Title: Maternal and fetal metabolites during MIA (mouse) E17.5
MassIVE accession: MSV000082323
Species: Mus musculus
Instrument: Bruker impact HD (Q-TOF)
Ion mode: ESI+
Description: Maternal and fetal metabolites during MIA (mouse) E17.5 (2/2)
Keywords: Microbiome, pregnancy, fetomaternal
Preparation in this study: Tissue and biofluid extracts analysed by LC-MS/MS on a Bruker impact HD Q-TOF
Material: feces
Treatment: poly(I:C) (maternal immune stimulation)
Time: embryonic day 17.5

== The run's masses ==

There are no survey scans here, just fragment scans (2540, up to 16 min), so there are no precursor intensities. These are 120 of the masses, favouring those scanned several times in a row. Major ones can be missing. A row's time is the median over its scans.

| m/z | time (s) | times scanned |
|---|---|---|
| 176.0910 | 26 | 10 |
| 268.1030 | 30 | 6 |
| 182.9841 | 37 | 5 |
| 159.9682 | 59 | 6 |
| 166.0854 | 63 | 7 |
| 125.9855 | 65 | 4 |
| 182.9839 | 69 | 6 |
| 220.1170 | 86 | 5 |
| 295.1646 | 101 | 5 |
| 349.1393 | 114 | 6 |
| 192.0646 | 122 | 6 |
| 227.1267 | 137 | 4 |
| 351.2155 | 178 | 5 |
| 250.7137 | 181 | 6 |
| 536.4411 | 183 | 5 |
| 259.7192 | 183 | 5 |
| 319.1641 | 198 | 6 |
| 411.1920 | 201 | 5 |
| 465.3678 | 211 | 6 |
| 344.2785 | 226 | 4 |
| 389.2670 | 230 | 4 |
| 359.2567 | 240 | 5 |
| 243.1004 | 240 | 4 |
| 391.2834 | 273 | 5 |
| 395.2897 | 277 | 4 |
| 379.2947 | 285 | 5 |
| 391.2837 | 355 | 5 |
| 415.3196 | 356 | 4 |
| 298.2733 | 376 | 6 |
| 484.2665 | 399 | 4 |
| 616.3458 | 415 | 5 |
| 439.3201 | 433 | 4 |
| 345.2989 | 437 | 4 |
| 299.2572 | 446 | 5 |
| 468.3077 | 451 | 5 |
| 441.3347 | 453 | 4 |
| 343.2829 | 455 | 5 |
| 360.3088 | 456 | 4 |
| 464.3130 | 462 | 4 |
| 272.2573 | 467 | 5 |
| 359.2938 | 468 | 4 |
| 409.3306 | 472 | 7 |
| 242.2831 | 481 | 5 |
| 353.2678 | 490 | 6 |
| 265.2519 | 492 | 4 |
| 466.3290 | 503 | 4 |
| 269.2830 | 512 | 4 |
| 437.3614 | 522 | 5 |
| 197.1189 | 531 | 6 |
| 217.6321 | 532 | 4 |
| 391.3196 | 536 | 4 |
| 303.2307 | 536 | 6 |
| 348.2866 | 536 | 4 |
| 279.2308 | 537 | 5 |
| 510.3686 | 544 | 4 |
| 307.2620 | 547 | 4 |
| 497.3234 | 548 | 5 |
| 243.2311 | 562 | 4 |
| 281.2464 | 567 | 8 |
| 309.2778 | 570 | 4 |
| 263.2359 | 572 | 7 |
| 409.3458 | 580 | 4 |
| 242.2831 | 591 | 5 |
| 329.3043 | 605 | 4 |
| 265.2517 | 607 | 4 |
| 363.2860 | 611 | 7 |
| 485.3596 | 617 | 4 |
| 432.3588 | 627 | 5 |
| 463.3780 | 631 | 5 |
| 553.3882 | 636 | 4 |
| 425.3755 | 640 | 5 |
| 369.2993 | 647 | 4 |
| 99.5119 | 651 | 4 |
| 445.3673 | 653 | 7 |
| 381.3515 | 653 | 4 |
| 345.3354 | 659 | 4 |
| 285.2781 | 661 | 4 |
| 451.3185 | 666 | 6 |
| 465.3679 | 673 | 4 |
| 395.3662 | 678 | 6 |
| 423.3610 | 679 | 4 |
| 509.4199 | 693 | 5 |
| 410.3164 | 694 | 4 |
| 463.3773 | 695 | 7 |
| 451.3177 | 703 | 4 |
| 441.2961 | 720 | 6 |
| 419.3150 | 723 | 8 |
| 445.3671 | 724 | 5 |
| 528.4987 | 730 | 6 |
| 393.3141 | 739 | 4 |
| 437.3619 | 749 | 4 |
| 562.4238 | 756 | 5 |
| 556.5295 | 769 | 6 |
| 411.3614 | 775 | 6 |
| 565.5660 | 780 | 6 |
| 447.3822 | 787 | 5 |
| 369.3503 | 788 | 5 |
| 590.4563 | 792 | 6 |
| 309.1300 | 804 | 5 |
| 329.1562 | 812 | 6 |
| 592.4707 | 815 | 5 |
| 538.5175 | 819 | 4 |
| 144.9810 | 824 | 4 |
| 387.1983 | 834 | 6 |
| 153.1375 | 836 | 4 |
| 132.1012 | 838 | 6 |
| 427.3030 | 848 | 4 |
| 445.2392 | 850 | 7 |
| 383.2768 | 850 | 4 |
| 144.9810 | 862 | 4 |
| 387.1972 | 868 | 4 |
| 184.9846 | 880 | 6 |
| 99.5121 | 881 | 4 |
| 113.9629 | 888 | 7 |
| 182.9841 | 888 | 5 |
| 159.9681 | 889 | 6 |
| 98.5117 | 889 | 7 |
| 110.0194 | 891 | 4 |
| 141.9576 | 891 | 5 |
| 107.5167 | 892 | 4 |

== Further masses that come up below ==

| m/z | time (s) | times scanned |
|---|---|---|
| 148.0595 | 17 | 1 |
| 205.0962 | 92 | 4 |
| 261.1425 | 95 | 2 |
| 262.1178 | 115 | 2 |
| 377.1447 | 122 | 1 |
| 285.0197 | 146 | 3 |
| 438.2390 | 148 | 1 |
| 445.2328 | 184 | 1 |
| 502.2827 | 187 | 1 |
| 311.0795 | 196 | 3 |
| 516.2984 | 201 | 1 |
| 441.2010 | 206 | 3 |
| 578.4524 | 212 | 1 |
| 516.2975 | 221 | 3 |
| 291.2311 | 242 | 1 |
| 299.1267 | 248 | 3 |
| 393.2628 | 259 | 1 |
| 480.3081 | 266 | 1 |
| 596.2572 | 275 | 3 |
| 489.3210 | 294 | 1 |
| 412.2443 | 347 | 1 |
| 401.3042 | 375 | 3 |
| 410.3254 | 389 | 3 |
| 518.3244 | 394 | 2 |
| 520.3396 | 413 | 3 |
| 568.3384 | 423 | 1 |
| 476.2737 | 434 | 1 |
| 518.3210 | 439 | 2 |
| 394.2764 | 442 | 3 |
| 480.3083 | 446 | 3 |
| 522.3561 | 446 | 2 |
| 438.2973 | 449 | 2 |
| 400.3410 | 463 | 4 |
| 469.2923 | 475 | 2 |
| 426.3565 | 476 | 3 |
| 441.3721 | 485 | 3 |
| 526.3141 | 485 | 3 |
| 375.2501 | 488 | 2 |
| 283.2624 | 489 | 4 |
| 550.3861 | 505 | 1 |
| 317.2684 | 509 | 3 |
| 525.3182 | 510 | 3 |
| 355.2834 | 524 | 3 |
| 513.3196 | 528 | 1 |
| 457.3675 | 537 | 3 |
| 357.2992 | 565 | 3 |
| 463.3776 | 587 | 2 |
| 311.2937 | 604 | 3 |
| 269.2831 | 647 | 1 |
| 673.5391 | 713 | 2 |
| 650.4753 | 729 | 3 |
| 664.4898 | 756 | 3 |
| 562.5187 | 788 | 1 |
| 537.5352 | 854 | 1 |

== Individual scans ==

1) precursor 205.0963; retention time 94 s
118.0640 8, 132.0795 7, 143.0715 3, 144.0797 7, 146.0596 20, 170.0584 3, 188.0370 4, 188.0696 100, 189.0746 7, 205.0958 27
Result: [M+H]+, C11H12N2O2, NC(Cc1c[nH]c2ccccc12)C(=O)O, Tryptophan [level 2] Ambiguous: O=C(O)CNCc1c[nH]c2ccccc12 fits too.
Fragment ions: 118.0640 C8H8N+; 132.0795 C9H10N+; 144.0797 C10H10N+; 146.0596 C9H8NO+; 170.0584 C11H8NO+; 188.0696 C11H10NO2+; 205.0958 C11H13N2O2+ precursor

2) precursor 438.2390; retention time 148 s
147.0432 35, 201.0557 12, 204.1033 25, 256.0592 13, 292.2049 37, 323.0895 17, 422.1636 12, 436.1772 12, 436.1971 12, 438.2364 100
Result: Tentatively Dicoumaroyl Spermidine, O=C(C=Cc1ccc(O)cc1)NCCCCNCCCNC(=O)C=Cc1ccc(O)cc1 (C25H31N3O4, [M+H]+). (p = 0.52).
Possible structures for C25H31N3O4 [M+H]+ (probability): Dicoumaroyl Spermidine, O=C(C=Cc1ccc(O)cc1)NCCCCNCCCNC(=O)C=Cc1ccc(O)cc1: 0.52; none of these: 0.48
Fragment ions: 147.0432 C9H7O2+; 256.0592 C14H10NO4+; 292.2049 C21H26N+; 438.2364 C25H32N3O4+ precursor

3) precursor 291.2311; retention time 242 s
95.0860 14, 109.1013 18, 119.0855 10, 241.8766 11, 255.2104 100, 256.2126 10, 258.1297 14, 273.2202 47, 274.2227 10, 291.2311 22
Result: Tentatively androst-5-en-3beta,17beta-diol, CC12CCC(O)CC1=CCC1C2CCC2(C)C(O)CCC12 (C19H30O2, [M+H]+). (p = 0.57).
Possible structures for C19H30O2 [M+H]+ (probability): androst-5-en-3beta,17beta-diol, CC12CCC(O)CC1=CCC1C2CCC2(C)C(O)CCC12: 0.57; CC1C=C2CC(O)CCC2C2CCC3(C)C(O)CCC3C12: 0.06; CC12CCC(O)CC1CCC1C2=CCC2(C)C(O)CCC12 (in silico): 0.03; none of these: 0.34
Fragment ions: 95.0860 C7H11+; 109.1013 C8H13+; 119.0855 C9H11+; 255.2104 C19H27+; 273.2202 C19H29O+; 291.2311 C19H31O2+ precursor

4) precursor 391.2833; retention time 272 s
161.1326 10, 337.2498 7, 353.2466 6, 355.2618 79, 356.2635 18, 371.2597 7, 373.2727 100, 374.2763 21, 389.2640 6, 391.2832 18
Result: Formula C24H40O5, ion [M+H-H2O]+. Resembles cholic acid (CC(CCC(=O)O)C1CCC2C3C(O)CC4CC(O)CCC4(C)C3CC(O)C12C) but not peak for peak; possibly an isomer. Belongs to Lipids and lipid-like molecules > Steroids and steroid derivatives.
Fragment ions: 161.1326 C12H17+; 337.2498 C24H33O+; 355.2618 C24H35O2+; 373.2727 C24H37O3+; 391.2832 C24H39O4+ precursor

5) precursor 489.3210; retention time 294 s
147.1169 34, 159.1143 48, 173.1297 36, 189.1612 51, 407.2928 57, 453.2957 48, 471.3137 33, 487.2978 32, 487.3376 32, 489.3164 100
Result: Tentatively CC1(C)CCC2(C(=O)O)CCC3=C(CCC4C3(C)CCC3C4(C)CC(O)C(O)C3(C)C(=O)O)C2C1 (C29H44O6, [M+H]+).

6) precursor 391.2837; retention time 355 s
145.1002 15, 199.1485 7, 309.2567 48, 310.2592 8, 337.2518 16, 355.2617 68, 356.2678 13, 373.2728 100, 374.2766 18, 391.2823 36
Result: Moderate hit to 12-Ketolithocholic acid, CC(CCC(=O)O)C1CCC2C3CCC4CC(O)CCC4(C)C3CC(=O)C12C; C24H38O4 as [M+H]+. The formula is firmer than the structure. Class: Lipids and lipid-like molecules / Steroids and steroid derivatives.
Fragment ions: 145.1002 C11H13+; 309.2567 C23H33+; 337.2518 C24H33O+; 355.2617 C24H35O2+; 373.2728 C24H37O3+; 391.2823 C24H39O4+ precursor

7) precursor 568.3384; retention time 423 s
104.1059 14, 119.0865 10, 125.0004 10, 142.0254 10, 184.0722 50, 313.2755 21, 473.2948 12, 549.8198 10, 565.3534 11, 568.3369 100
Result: Level 3: LPC 22:6 | C30H50NO7P | [M+H]+. Double-bond position and branching are not determined.
Fragment ions: 104.1059 C5H14NO+; 142.0254 C2H9NO4P+; 184.0722 C5H15NO4P+; 313.2755 C22H35N+•; 568.3369 C30H51NO7P+ precursor

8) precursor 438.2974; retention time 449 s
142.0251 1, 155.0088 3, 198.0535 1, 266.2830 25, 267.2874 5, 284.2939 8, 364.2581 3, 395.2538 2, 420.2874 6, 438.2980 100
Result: [M+H]+ of C21H44NO6P. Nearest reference: LPE O-16:1; the fit is partial.
Fragment ions: 142.0251 C2H9NO4P+; 155.0088 C3H8O5P+; 266.2830 C18H36N+; 284.2939 C18H38NO+; 364.2581 C18H39NO4P+; 420.2874 C21H43NO5P+; 438.2980 C21H45NO6P+ precursor

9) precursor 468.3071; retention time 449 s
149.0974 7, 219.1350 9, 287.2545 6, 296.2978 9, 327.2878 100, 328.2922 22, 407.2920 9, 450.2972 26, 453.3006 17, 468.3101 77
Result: [M+H]+ of LPE 17:0, C22H46NO7P (rule-based lipid annotation). Branching and the place of the chain on the backbone are not determined.
Fragment ions: 287.2545 C17H35O3+; 327.2878 C20H39O3+; 407.2920 C21H44O5P+; 450.2972 C22H45NO6P+; 468.3101 C22H47NO7P+ precursor

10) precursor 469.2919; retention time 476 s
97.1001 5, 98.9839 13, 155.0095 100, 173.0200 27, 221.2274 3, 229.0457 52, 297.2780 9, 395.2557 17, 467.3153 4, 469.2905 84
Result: Lipid LPG O-16:1 (C22H45O8P, [M+H]+); chains and positions are not fixed. (p = 0.93).
Fragment ions: 97.1001 C7H13+; 98.9839 H4O4P+; 155.0095 C3H8O5P+; 173.0200 C3H10O6P+; 229.0457 C6H14O7P+; 297.2780 C19H37O2+; 395.2557 C19H40O6P+; 469.2905 C22H46O8P+ precursor

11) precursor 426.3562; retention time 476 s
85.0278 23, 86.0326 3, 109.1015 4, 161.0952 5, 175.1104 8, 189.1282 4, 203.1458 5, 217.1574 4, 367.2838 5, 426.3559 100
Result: Level 3: CAR 18:1 | C25H47NO4 | [M+H]+.
Fragment ions: 85.0278 C4H5O2+; 109.1015 C8H13+; 161.0952 C11H13O+; 175.1104 C12H15O+; 217.1574 C15H21O+; 367.2838 C22H39O4+; 426.3559 C25H48NO4+ precursor

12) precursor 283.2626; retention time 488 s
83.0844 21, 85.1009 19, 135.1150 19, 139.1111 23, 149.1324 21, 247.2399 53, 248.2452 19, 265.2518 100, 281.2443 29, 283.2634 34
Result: Lipid FA 18:1 (C18H34O2, [M+H]+); chains and positions are not fixed. (p = 0.91).
Fragment ions: 83.0844 C6H11+; 85.1009 C6H13+; 135.1150 C10H15+; 139.1111 C9H15O+; 149.1324 C11H17+; 247.2399 C18H31+; 265.2518 C18H33O+; 283.2634 C18H35O2+ precursor

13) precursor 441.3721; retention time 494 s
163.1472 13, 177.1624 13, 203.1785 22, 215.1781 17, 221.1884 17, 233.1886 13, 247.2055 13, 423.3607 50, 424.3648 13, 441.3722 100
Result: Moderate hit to Soyaspongenol C, CC1(C)C=CC2(C)CCC3(C)C(=CCC4C5(C)CCC(O)C(C)(CO)C5CCC43C)C2C1; C30H48O2 as [M+H]+. The formula is firmer than the structure. (Lipids and lipid-like molecules > Prenol lipids).
Fragment ions: 163.1472 C12H19+; 177.1624 C13H21+; 203.1785 C15H23+; 215.1781 C16H23+; 221.1884 C15H25O+; 233.1886 C16H25O+; 247.2055 C17H27O+; 423.3607 C30H47O+; 441.3722 C30H49O2+ precursor

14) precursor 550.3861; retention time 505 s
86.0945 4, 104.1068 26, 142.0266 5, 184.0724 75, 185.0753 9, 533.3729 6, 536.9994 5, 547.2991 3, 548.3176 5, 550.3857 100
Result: Fragments are those of a lysophosphatidylcholine. Mass fits LPC 20:1, C28H56NO7P, as [M+H]+. Double-bond position and branching are not determined.
Fragment ions: 104.1068 C5H14NO+; 142.0266 C2H9NO4P+; 184.0724 C5H15NO4P+; 550.3857 C28H57NO7P+ precursor

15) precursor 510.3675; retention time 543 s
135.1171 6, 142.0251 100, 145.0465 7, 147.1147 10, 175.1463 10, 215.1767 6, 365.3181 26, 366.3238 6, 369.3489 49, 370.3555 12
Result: C29H52NO4P, [M+H]+: CC(C)CCCC(C)C1CCC2C3CC=C4CC(OP(=O)(O)OCCN)CCC4(C)C3CCC12C or an isomer (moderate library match).
Fragment ions: 135.1171 C10H15+; 142.0251 C2H9NO4P+; 175.1463 C13H19+; 215.1767 C16H23+; 369.3489 C27H45+

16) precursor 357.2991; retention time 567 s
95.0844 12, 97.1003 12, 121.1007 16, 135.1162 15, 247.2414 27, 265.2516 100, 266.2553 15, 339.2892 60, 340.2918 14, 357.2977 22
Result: Lipid MG 18:1 (C21H40O4, [M+H]+), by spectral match. Compound class: monoacylglycerol.
Fragment ions: 95.0844 C7H11+; 97.1003 C7H13+; 121.1007 C9H13+; 135.1162 C10H15+; 247.2414 C18H31+; 265.2516 C18H33O+; 339.2892 C21H39O3+; 357.2977 C21H41O4+ precursor

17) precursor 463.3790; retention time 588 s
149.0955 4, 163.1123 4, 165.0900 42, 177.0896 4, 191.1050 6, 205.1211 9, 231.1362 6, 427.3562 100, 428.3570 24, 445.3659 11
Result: Tentatively Cc1c(C)c2c(c(C)c1O)CCC(C)(CCCC(C)CCCC(C)(O)CCCC(C)(C)O)O2 or a related isomer (C29H50O4, [M+H]+). (p = 0.51).
Possible structures for C29H50O4 [M+H]+ (probability): Cc1c(C)c2c(c(C)c1O)CCC(C)(CCCC(C)CCCC(C)(O)CCCC(C)(C)O)O2: 0.37; CC1=C(C)C(=O)C(CCC(C)(O)CCCC(C)CCCC(C)CCCC(C)(C)O)=C(C)C1=O: 0.10; Cc1c(C)c2c(c(C)c1O)CCC(C)(CCCC(C)CC(O)CC(C)CCCC(C)(C)O)O2: 0.09; Cc1c(C)c2c(c(C)c1O)CC(O)C(C)(CCCC(C)CCCC(C)CCCC(C)CO)O2 (in silico): 0.04; none of these: 0.40
Fragment ions: 165.0900 C10H13O2+; 177.0896 C11H13O2+; 191.1050 C12H15O2+; 205.1211 C13H17O2+; 231.1362 C15H19O2+; 427.3562 C29H47O2+; 445.3659 C29H49O3+

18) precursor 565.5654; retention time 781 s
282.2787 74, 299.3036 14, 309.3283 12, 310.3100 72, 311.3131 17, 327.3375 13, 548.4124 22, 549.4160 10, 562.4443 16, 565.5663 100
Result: Tentatively N-[2-(hexadecanoylamino)ethyl]octadecanamide, CCCCCCCCCCCCCCCCCC(=O)NCCNC(=O)CCCCCCCCCCCCCCC or a related isomer (C36H72N2O2, [M+H]+). This scan alone may not settle the call. (p = 0.69).
Fragment ions: 282.2787 C18H36NO+; 299.3036 C18H39N2O+; 310.3100 C20H40NO+; 565.5663 C36H73N2O2+ precursor

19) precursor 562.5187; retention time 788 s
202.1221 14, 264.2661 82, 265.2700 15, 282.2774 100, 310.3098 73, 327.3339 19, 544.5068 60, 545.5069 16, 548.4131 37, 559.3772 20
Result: Cer 18:1;O2/18:2, C36H67NO3, [M+H]+; ceramide by its class-specific fragments. Double-bond positions are not determined.
Fragment ions: 202.1221 C13H16NO+; 264.2661 C18H34N+; 282.2774 C18H36NO+; 310.3098 C20H40NO+; 544.5068 C36H66NO2+

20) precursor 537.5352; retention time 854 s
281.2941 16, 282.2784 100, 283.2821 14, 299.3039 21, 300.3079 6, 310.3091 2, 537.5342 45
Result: Tentatively N-[2-(hexadecanoylamino)ethyl]hexadecanamide, CCCCCCCCCCCCCCCC(=O)NCCNC(=O)CCCCCCCCCCCCCCC or a related isomer (C34H68N2O2, [M+H]+). (p = 0.51). Class: Fatty Acyls.
Possible structures for C34H68N2O2 [M+H]+ (probability): N-[2-(hexadecanoylamino)ethyl]hexadecanamide, CCCCCCCCCCCCCCCC(=O)NCCNC(=O)CCCCCCCCCCCCCCC: 0.40; none of these: 0.60
Fragment ions: 281.2941 C18H37N2+; 282.2784 C18H36NO+; 299.3039 C18H39N2O+; 537.5342 C34H69N2O2+ precursor

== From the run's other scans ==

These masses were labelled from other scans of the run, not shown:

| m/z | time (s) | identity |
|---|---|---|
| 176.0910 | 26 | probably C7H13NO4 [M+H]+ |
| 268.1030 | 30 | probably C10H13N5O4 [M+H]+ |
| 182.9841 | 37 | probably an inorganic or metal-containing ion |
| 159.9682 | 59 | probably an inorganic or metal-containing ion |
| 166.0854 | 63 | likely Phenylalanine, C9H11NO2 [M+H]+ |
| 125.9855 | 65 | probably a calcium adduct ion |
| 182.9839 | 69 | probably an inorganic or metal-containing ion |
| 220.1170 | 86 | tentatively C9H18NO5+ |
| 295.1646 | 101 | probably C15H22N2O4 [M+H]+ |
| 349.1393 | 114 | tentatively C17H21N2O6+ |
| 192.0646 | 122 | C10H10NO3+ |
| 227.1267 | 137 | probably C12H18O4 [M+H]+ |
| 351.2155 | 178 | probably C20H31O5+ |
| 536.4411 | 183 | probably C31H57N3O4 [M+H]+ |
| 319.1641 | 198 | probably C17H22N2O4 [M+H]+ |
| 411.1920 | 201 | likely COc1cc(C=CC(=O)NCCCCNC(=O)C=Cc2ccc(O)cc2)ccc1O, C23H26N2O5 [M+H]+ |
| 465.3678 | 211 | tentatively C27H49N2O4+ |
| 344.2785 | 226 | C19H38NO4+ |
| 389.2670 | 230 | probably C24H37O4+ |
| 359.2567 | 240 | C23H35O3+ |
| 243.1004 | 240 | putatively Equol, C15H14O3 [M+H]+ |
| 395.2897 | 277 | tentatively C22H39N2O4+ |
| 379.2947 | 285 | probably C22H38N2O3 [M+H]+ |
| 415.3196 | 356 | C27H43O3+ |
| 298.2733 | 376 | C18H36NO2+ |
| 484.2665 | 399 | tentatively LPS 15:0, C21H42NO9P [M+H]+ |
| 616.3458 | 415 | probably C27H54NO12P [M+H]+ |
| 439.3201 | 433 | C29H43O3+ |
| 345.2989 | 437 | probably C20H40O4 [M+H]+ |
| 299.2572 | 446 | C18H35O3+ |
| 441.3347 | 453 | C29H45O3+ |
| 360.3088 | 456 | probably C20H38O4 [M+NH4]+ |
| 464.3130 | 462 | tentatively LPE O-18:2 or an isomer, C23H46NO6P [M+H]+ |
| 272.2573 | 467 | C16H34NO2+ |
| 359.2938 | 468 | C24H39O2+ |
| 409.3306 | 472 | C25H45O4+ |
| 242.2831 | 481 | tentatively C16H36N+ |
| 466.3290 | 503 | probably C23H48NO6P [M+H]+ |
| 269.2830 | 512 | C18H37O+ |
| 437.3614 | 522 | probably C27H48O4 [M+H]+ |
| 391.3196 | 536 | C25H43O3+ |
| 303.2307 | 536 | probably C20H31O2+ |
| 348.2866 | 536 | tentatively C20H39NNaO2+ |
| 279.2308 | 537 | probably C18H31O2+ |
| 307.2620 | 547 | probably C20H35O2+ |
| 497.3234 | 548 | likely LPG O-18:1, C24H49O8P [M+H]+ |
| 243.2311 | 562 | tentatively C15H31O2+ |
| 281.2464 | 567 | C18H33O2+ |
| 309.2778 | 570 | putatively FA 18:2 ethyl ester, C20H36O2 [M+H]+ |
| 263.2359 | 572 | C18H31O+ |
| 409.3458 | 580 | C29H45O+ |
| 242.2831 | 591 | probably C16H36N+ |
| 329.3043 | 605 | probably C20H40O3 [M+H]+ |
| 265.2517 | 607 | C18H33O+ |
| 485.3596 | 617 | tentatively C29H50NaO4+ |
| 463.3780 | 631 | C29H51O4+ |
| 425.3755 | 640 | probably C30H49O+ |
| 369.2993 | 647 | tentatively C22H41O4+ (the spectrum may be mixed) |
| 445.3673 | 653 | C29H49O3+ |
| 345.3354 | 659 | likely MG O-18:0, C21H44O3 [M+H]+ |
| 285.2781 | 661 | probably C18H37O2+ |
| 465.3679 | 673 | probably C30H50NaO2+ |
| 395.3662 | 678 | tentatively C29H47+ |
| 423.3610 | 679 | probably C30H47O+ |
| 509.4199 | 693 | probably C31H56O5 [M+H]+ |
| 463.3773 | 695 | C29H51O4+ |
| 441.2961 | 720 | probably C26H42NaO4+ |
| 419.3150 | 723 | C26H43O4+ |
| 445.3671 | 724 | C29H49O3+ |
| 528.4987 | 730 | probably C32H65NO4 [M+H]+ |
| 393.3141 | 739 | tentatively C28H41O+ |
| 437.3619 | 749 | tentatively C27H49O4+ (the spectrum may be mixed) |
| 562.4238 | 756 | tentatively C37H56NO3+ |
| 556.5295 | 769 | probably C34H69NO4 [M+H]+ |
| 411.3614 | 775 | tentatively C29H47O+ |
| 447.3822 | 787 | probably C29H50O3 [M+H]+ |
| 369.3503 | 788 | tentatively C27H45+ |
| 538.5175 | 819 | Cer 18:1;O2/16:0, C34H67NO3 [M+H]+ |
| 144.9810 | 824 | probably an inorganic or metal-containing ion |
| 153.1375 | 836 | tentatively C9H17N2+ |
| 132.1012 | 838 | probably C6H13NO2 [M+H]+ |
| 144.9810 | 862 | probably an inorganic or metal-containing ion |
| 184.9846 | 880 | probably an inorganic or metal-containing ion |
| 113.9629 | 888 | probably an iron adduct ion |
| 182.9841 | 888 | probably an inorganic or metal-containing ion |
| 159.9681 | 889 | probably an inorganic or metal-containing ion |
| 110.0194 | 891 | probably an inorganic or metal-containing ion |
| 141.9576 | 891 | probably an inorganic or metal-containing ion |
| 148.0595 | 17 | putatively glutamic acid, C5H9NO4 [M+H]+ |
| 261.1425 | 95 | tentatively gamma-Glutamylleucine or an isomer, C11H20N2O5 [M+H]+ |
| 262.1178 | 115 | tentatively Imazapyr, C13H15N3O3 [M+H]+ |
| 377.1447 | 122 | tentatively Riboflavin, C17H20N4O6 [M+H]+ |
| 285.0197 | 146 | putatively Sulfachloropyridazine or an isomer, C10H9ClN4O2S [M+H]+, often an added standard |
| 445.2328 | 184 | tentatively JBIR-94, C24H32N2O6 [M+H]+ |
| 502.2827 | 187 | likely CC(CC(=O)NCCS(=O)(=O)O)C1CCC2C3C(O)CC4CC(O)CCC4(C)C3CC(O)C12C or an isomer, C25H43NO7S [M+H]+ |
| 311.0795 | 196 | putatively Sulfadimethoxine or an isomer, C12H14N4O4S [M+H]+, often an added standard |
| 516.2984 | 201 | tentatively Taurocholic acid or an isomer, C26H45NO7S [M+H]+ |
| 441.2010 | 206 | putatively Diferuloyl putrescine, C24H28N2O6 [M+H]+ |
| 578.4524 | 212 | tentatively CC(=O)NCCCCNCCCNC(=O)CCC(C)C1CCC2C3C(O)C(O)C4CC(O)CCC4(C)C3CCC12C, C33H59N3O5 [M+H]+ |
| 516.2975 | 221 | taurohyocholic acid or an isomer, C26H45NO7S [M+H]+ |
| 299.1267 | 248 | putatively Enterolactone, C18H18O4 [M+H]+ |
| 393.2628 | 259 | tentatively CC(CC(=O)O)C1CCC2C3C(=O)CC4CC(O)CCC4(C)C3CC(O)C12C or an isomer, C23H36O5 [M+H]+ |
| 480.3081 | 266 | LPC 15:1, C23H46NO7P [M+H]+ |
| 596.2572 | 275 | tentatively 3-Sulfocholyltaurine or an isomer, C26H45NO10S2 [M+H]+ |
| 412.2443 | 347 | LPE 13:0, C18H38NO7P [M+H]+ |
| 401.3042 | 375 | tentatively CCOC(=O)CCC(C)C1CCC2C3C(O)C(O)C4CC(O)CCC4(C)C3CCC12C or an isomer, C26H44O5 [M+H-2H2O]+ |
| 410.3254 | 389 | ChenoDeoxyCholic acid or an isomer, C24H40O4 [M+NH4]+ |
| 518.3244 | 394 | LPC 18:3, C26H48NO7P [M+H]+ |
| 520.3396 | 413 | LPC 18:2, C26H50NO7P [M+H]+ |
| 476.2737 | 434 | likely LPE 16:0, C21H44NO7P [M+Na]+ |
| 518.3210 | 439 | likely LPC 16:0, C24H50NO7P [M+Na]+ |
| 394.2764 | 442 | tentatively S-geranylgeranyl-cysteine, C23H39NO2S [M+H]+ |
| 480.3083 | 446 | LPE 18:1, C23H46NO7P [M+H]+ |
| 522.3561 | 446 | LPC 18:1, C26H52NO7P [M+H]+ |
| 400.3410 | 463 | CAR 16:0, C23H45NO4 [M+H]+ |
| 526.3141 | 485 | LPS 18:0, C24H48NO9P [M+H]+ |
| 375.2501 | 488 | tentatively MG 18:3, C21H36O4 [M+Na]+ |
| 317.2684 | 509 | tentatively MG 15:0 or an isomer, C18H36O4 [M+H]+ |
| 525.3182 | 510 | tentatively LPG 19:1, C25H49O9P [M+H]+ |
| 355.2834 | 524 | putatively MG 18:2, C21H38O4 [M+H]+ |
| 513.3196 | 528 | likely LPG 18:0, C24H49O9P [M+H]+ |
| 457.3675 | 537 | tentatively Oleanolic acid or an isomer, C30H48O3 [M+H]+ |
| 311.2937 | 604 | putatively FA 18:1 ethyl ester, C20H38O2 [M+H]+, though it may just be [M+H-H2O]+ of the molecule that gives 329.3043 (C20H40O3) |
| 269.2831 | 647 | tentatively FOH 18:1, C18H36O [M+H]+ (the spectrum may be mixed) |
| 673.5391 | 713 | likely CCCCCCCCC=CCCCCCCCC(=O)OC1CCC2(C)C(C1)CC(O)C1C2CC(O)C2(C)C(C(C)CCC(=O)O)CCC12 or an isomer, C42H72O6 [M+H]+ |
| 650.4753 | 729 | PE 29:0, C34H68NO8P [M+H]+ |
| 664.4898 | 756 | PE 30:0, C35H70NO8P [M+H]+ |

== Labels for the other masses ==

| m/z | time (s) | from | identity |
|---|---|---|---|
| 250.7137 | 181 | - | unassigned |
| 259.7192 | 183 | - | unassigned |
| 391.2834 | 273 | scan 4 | tentatively cholic acid or an isomer, C24H40O5 [M+H-H2O]+ |
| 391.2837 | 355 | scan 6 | tentatively 12-Ketolithocholic acid or an isomer, C24H38O4 [M+H]+ |
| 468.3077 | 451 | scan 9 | LPE 17:0, C22H46NO7P [M+H]+ |
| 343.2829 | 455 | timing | probably [M+H]+ of the molecule that gives 360.3088 (C20H38O4) |
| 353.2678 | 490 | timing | probably [M+H]+ of the molecule that gives 375.2501 (tentatively MG 18:3) |
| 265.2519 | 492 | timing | probably [M+H-H2O]+ of the molecule that gives 283.2624 (FA 18:1) |
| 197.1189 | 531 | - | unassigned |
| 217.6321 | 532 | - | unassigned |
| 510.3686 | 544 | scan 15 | tentatively CC(C)CCCC(C)C1CCC2C3CC=C4CC(OP(=O)(O)OCCN)CCC4(C)C3CCC12C or an isomer, C29H52NO4P [M+H]+ |
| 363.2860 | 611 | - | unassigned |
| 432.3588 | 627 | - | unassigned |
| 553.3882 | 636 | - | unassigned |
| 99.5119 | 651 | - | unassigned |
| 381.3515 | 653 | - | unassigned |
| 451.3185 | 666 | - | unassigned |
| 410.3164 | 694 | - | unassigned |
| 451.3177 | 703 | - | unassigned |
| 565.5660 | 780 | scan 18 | tentatively N-[2-(hexadecanoylamino)ethyl]octadecanamide or an isomer, C36H72N2O2 [M+H]+, usually a lab contaminant |
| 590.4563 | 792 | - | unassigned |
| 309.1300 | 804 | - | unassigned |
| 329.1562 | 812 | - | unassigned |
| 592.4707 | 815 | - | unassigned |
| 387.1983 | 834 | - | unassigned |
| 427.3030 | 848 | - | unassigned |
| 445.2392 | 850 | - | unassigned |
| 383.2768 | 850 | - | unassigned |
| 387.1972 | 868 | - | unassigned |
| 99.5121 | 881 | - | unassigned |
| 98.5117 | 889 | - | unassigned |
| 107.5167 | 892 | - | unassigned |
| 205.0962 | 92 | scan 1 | putatively Tryptophan or an isomer, C11H12N2O2 [M+H]+ |
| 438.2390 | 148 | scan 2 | tentatively Dicoumaroyl Spermidine, C25H31N3O4 [M+H]+ |
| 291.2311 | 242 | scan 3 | tentatively androst-5-en-3beta,17beta-diol, C19H30O2 [M+H]+ |
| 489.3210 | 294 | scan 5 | tentatively CC1(C)CCC2(C(=O)O)CCC3=C(CCC4C3(C)CCC3C4(C)CC(O)C(O)C3(C)C(=O)O)C2C1, C29H44O6 [M+H]+ |
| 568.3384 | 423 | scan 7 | LPC 22:6, C30H50NO7P [M+H]+ |
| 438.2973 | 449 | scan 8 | tentatively LPE O-16:1 or an isomer, C21H44NO6P [M+H]+ |
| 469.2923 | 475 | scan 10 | LPG O-16:1, C22H45O8P [M+H]+ |
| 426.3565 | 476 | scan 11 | CAR 18:1, C25H47NO4 [M+H]+ |
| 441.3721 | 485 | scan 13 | tentatively Soyaspongenol C or an isomer, C30H48O2 [M+H]+ |
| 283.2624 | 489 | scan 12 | FA 18:1, C18H34O2 [M+H]+ |
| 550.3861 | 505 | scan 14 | LPC 20:1, C28H56NO7P [M+H]+ |
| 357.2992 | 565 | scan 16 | putatively MG 18:1, C21H40O4 [M+H]+ |
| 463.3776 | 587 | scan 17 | tentatively Cc1c(C)c2c(c(C)c1O)CCC(C)(CCCC(C)CCCC(C)(O)CCCC(C)(C)O)O2 or an isomer, C29H50O4 [M+H]+ |
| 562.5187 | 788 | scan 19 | Cer 18:1;O2/18:2, C36H67NO3 [M+H]+ |
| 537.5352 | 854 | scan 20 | tentatively N-[2-(hexadecanoylamino)ethyl]hexadecanamide or an isomer, C34H68N2O2 [M+H]+, usually a lab contaminant |

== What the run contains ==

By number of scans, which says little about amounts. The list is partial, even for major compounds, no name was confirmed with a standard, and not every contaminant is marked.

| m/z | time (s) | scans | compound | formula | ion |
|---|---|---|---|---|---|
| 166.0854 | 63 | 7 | likely Phenylalanine | C9H11NO2 | [M+H]+ |
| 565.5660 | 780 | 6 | tentatively N-[2-(hexadecanoylamino)ethyl]octadecanamide or an isomer, usually a lab contaminant | C36H72N2O2 | [M+H]+ |
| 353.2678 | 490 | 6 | tentatively MG 18:3 | C21H36O4 | probably [M+H]+ |
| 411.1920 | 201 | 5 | likely COc1cc(C=CC(=O)NCCCCNC(=O)C=Cc2ccc(O)cc2)ccc1O | C23H26N2O5 | [M+H]+ |
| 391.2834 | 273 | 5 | tentatively cholic acid or an isomer | C24H40O5 | [M+H-H2O]+ |
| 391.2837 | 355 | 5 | tentatively 12-Ketolithocholic acid or an isomer | C24H38O4 | [M+H]+ |
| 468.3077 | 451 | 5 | LPE 17:0 | C22H46NO7P | [M+H]+ |
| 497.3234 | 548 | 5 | likely LPG O-18:1 | C24H49O8P | [M+H]+ |
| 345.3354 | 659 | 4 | likely MG O-18:0 | C21H44O3 | [M+H]+ |
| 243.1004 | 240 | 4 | putatively Equol | C15H14O3 | [M+H]+ |
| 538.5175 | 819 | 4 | Cer 18:1;O2/16:0 | C34H67NO3 | [M+H]+ |
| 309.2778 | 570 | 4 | putatively FA 18:2 ethyl ester | C20H36O2 | [M+H]+ |
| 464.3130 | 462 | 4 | tentatively LPE O-18:2 or an isomer | C23H46NO6P | [M+H]+ |
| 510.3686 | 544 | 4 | tentatively CC(C)CCCC(C)C1CCC2C3CC=C4CC(OP(=O)(O)OCCN)CCC4(C)C3CCC12C or an isomer | C29H52NO4P | [M+H]+ |
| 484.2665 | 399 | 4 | tentatively LPS 15:0 | C21H42NO9P | [M+H]+ |
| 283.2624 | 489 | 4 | FA 18:1 | C18H34O2 | [M+H]+ |
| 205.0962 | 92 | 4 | putatively Tryptophan or an isomer | C11H12N2O2 | [M+H]+ |
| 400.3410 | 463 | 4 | CAR 16:0 | C23H45NO4 | [M+H]+ |
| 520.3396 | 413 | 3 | LPC 18:2 | C26H50NO7P | [M+H]+ |
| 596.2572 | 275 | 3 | tentatively 3-Sulfocholyltaurine or an isomer | C26H45NO10S2 | [M+H]+ |
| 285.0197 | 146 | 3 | putatively Sulfachloropyridazine or an isomer, often an added standard | C10H9ClN4O2S | [M+H]+ |
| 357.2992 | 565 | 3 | putatively MG 18:1 | C21H40O4 | [M+H]+ |
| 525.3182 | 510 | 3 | tentatively LPG 19:1 | C25H49O9P | [M+H]+ |
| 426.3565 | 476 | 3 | CAR 18:1 | C25H47NO4 | [M+H]+ |
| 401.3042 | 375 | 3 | tentatively CCOC(=O)CCC(C)C1CCC2C3C(O)C(O)C4CC(O)CCC4(C)C3CCC12C or an isomer | C26H44O5 | [M+H-2H2O]+ |
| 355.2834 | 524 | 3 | putatively MG 18:2 | C21H38O4 | [M+H]+ |
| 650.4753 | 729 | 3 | PE 29:0 | C34H68NO8P | [M+H]+ |
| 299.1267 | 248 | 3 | putatively Enterolactone | C18H18O4 | [M+H]+ |
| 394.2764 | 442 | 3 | tentatively S-geranylgeranyl-cysteine | C23H39NO2S | [M+H]+ |
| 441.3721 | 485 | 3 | tentatively Soyaspongenol C or an isomer | C30H48O2 | [M+H]+ |
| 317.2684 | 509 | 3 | tentatively MG 15:0 or an isomer | C18H36O4 | [M+H]+ |
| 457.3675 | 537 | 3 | tentatively Oleanolic acid or an isomer | C30H48O3 | [M+H]+ |
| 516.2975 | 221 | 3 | taurohyocholic acid or an isomer | C26H45NO7S | [M+H]+ |
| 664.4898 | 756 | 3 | PE 30:0 | C35H70NO8P | [M+H]+ |
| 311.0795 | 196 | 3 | putatively Sulfadimethoxine or an isomer, often an added standard | C12H14N4O4S | [M+H]+ |
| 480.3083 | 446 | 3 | LPE 18:1 | C23H46NO7P | [M+H]+ |
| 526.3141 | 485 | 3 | LPS 18:0 | C24H48NO9P | [M+H]+ |
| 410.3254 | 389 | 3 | ChenoDeoxyCholic acid or an isomer | C24H40O4 | [M+NH4]+ |
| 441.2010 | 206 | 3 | putatively Diferuloyl putrescine | C24H28N2O6 | [M+H]+ |
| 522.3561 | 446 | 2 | LPC 18:1 | C26H52NO7P | [M+H]+ |
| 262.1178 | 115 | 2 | tentatively Imazapyr | C13H15N3O3 | [M+H]+ |
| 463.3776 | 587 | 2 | tentatively Cc1c(C)c2c(c(C)c1O)CCC(C)(CCCC(C)CCCC(C)(O)CCCC(C)(C)O)O2 or an isomer | C29H50O4 | [M+H]+ |
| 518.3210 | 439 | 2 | likely LPC 16:0 | C24H50NO7P | [M+Na]+ |
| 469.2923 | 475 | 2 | LPG O-16:1 | C22H45O8P | [M+H]+ |
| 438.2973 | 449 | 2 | tentatively LPE O-16:1 or an isomer | C21H44NO6P | [M+H]+ |
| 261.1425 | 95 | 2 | tentatively gamma-Glutamylleucine or an isomer | C11H20N2O5 | [M+H]+ |
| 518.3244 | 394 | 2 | LPC 18:3 | C26H48NO7P | [M+H]+ |
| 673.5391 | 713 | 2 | likely CCCCCCCCC=CCCCCCCCC(=O)OC1CCC2(C)C(C1)CC(O)C1C2CC(O)C2(C)C(C(C)CCC(=O)O)CCC12 or an isomer | C42H72O6 | [M+H]+ |
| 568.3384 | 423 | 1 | LPC 22:6 | C30H50NO7P | [M+H]+ |
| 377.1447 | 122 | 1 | tentatively Riboflavin | C17H20N4O6 | [M+H]+ |
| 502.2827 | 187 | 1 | likely CC(CC(=O)NCCS(=O)(=O)O)C1CCC2C3C(O)CC4CC(O)CCC4(C)C3CC(O)C12C or an isomer | C25H43NO7S | [M+H]+ |
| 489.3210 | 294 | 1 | tentatively CC1(C)CCC2(C(=O)O)CCC3=C(CCC4C3(C)CCC3C4(C)CC(O)C(O)C3(C)C(=O)O)C2C1 | C29H44O6 | [M+H]+ |
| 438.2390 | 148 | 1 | tentatively Dicoumaroyl Spermidine | C25H31N3O4 | [M+H]+ |
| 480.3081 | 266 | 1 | LPC 15:1 | C23H46NO7P | [M+H]+ |
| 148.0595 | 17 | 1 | putatively glutamic acid | C5H9NO4 | [M+H]+ |
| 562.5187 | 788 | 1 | Cer 18:1;O2/18:2 | C36H67NO3 | [M+H]+ |
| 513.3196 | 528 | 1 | likely LPG 18:0 | C24H49O9P | [M+H]+ |
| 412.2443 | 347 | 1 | LPE 13:0 | C18H38NO7P | [M+H]+ |
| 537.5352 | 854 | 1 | tentatively N-[2-(hexadecanoylamino)ethyl]hexadecanamide or an isomer, usually a lab contaminant | C34H68N2O2 | [M+H]+ |
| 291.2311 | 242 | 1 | tentatively androst-5-en-3beta,17beta-diol | C19H30O2 | [M+H]+ |
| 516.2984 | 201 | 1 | tentatively Taurocholic acid or an isomer | C26H45NO7S | [M+H]+ |
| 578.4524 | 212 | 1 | tentatively CC(=O)NCCCCNCCCNC(=O)CCC(C)C1CCC2C3C(O)C(O)C4CC(O)CCC4(C)C3CCC12C | C33H59N3O5 | [M+H]+ |
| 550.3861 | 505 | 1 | LPC 20:1 | C28H56NO7P | [M+H]+ |
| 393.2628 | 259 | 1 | tentatively CC(CC(=O)O)C1CCC2C3C(=O)CC4CC(O)CCC4(C)C3CC(O)C12C or an isomer | C23H36O5 | [M+H]+ |
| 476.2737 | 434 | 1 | likely LPE 16:0 | C21H44NO7P | [M+Na]+ |
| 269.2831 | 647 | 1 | tentatively FOH 18:1 (the spectrum may be mixed) | C18H36O | [M+H]+ |
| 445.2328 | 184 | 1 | tentatively JBIR-94 | C24H32N2O6 | [M+H]+ |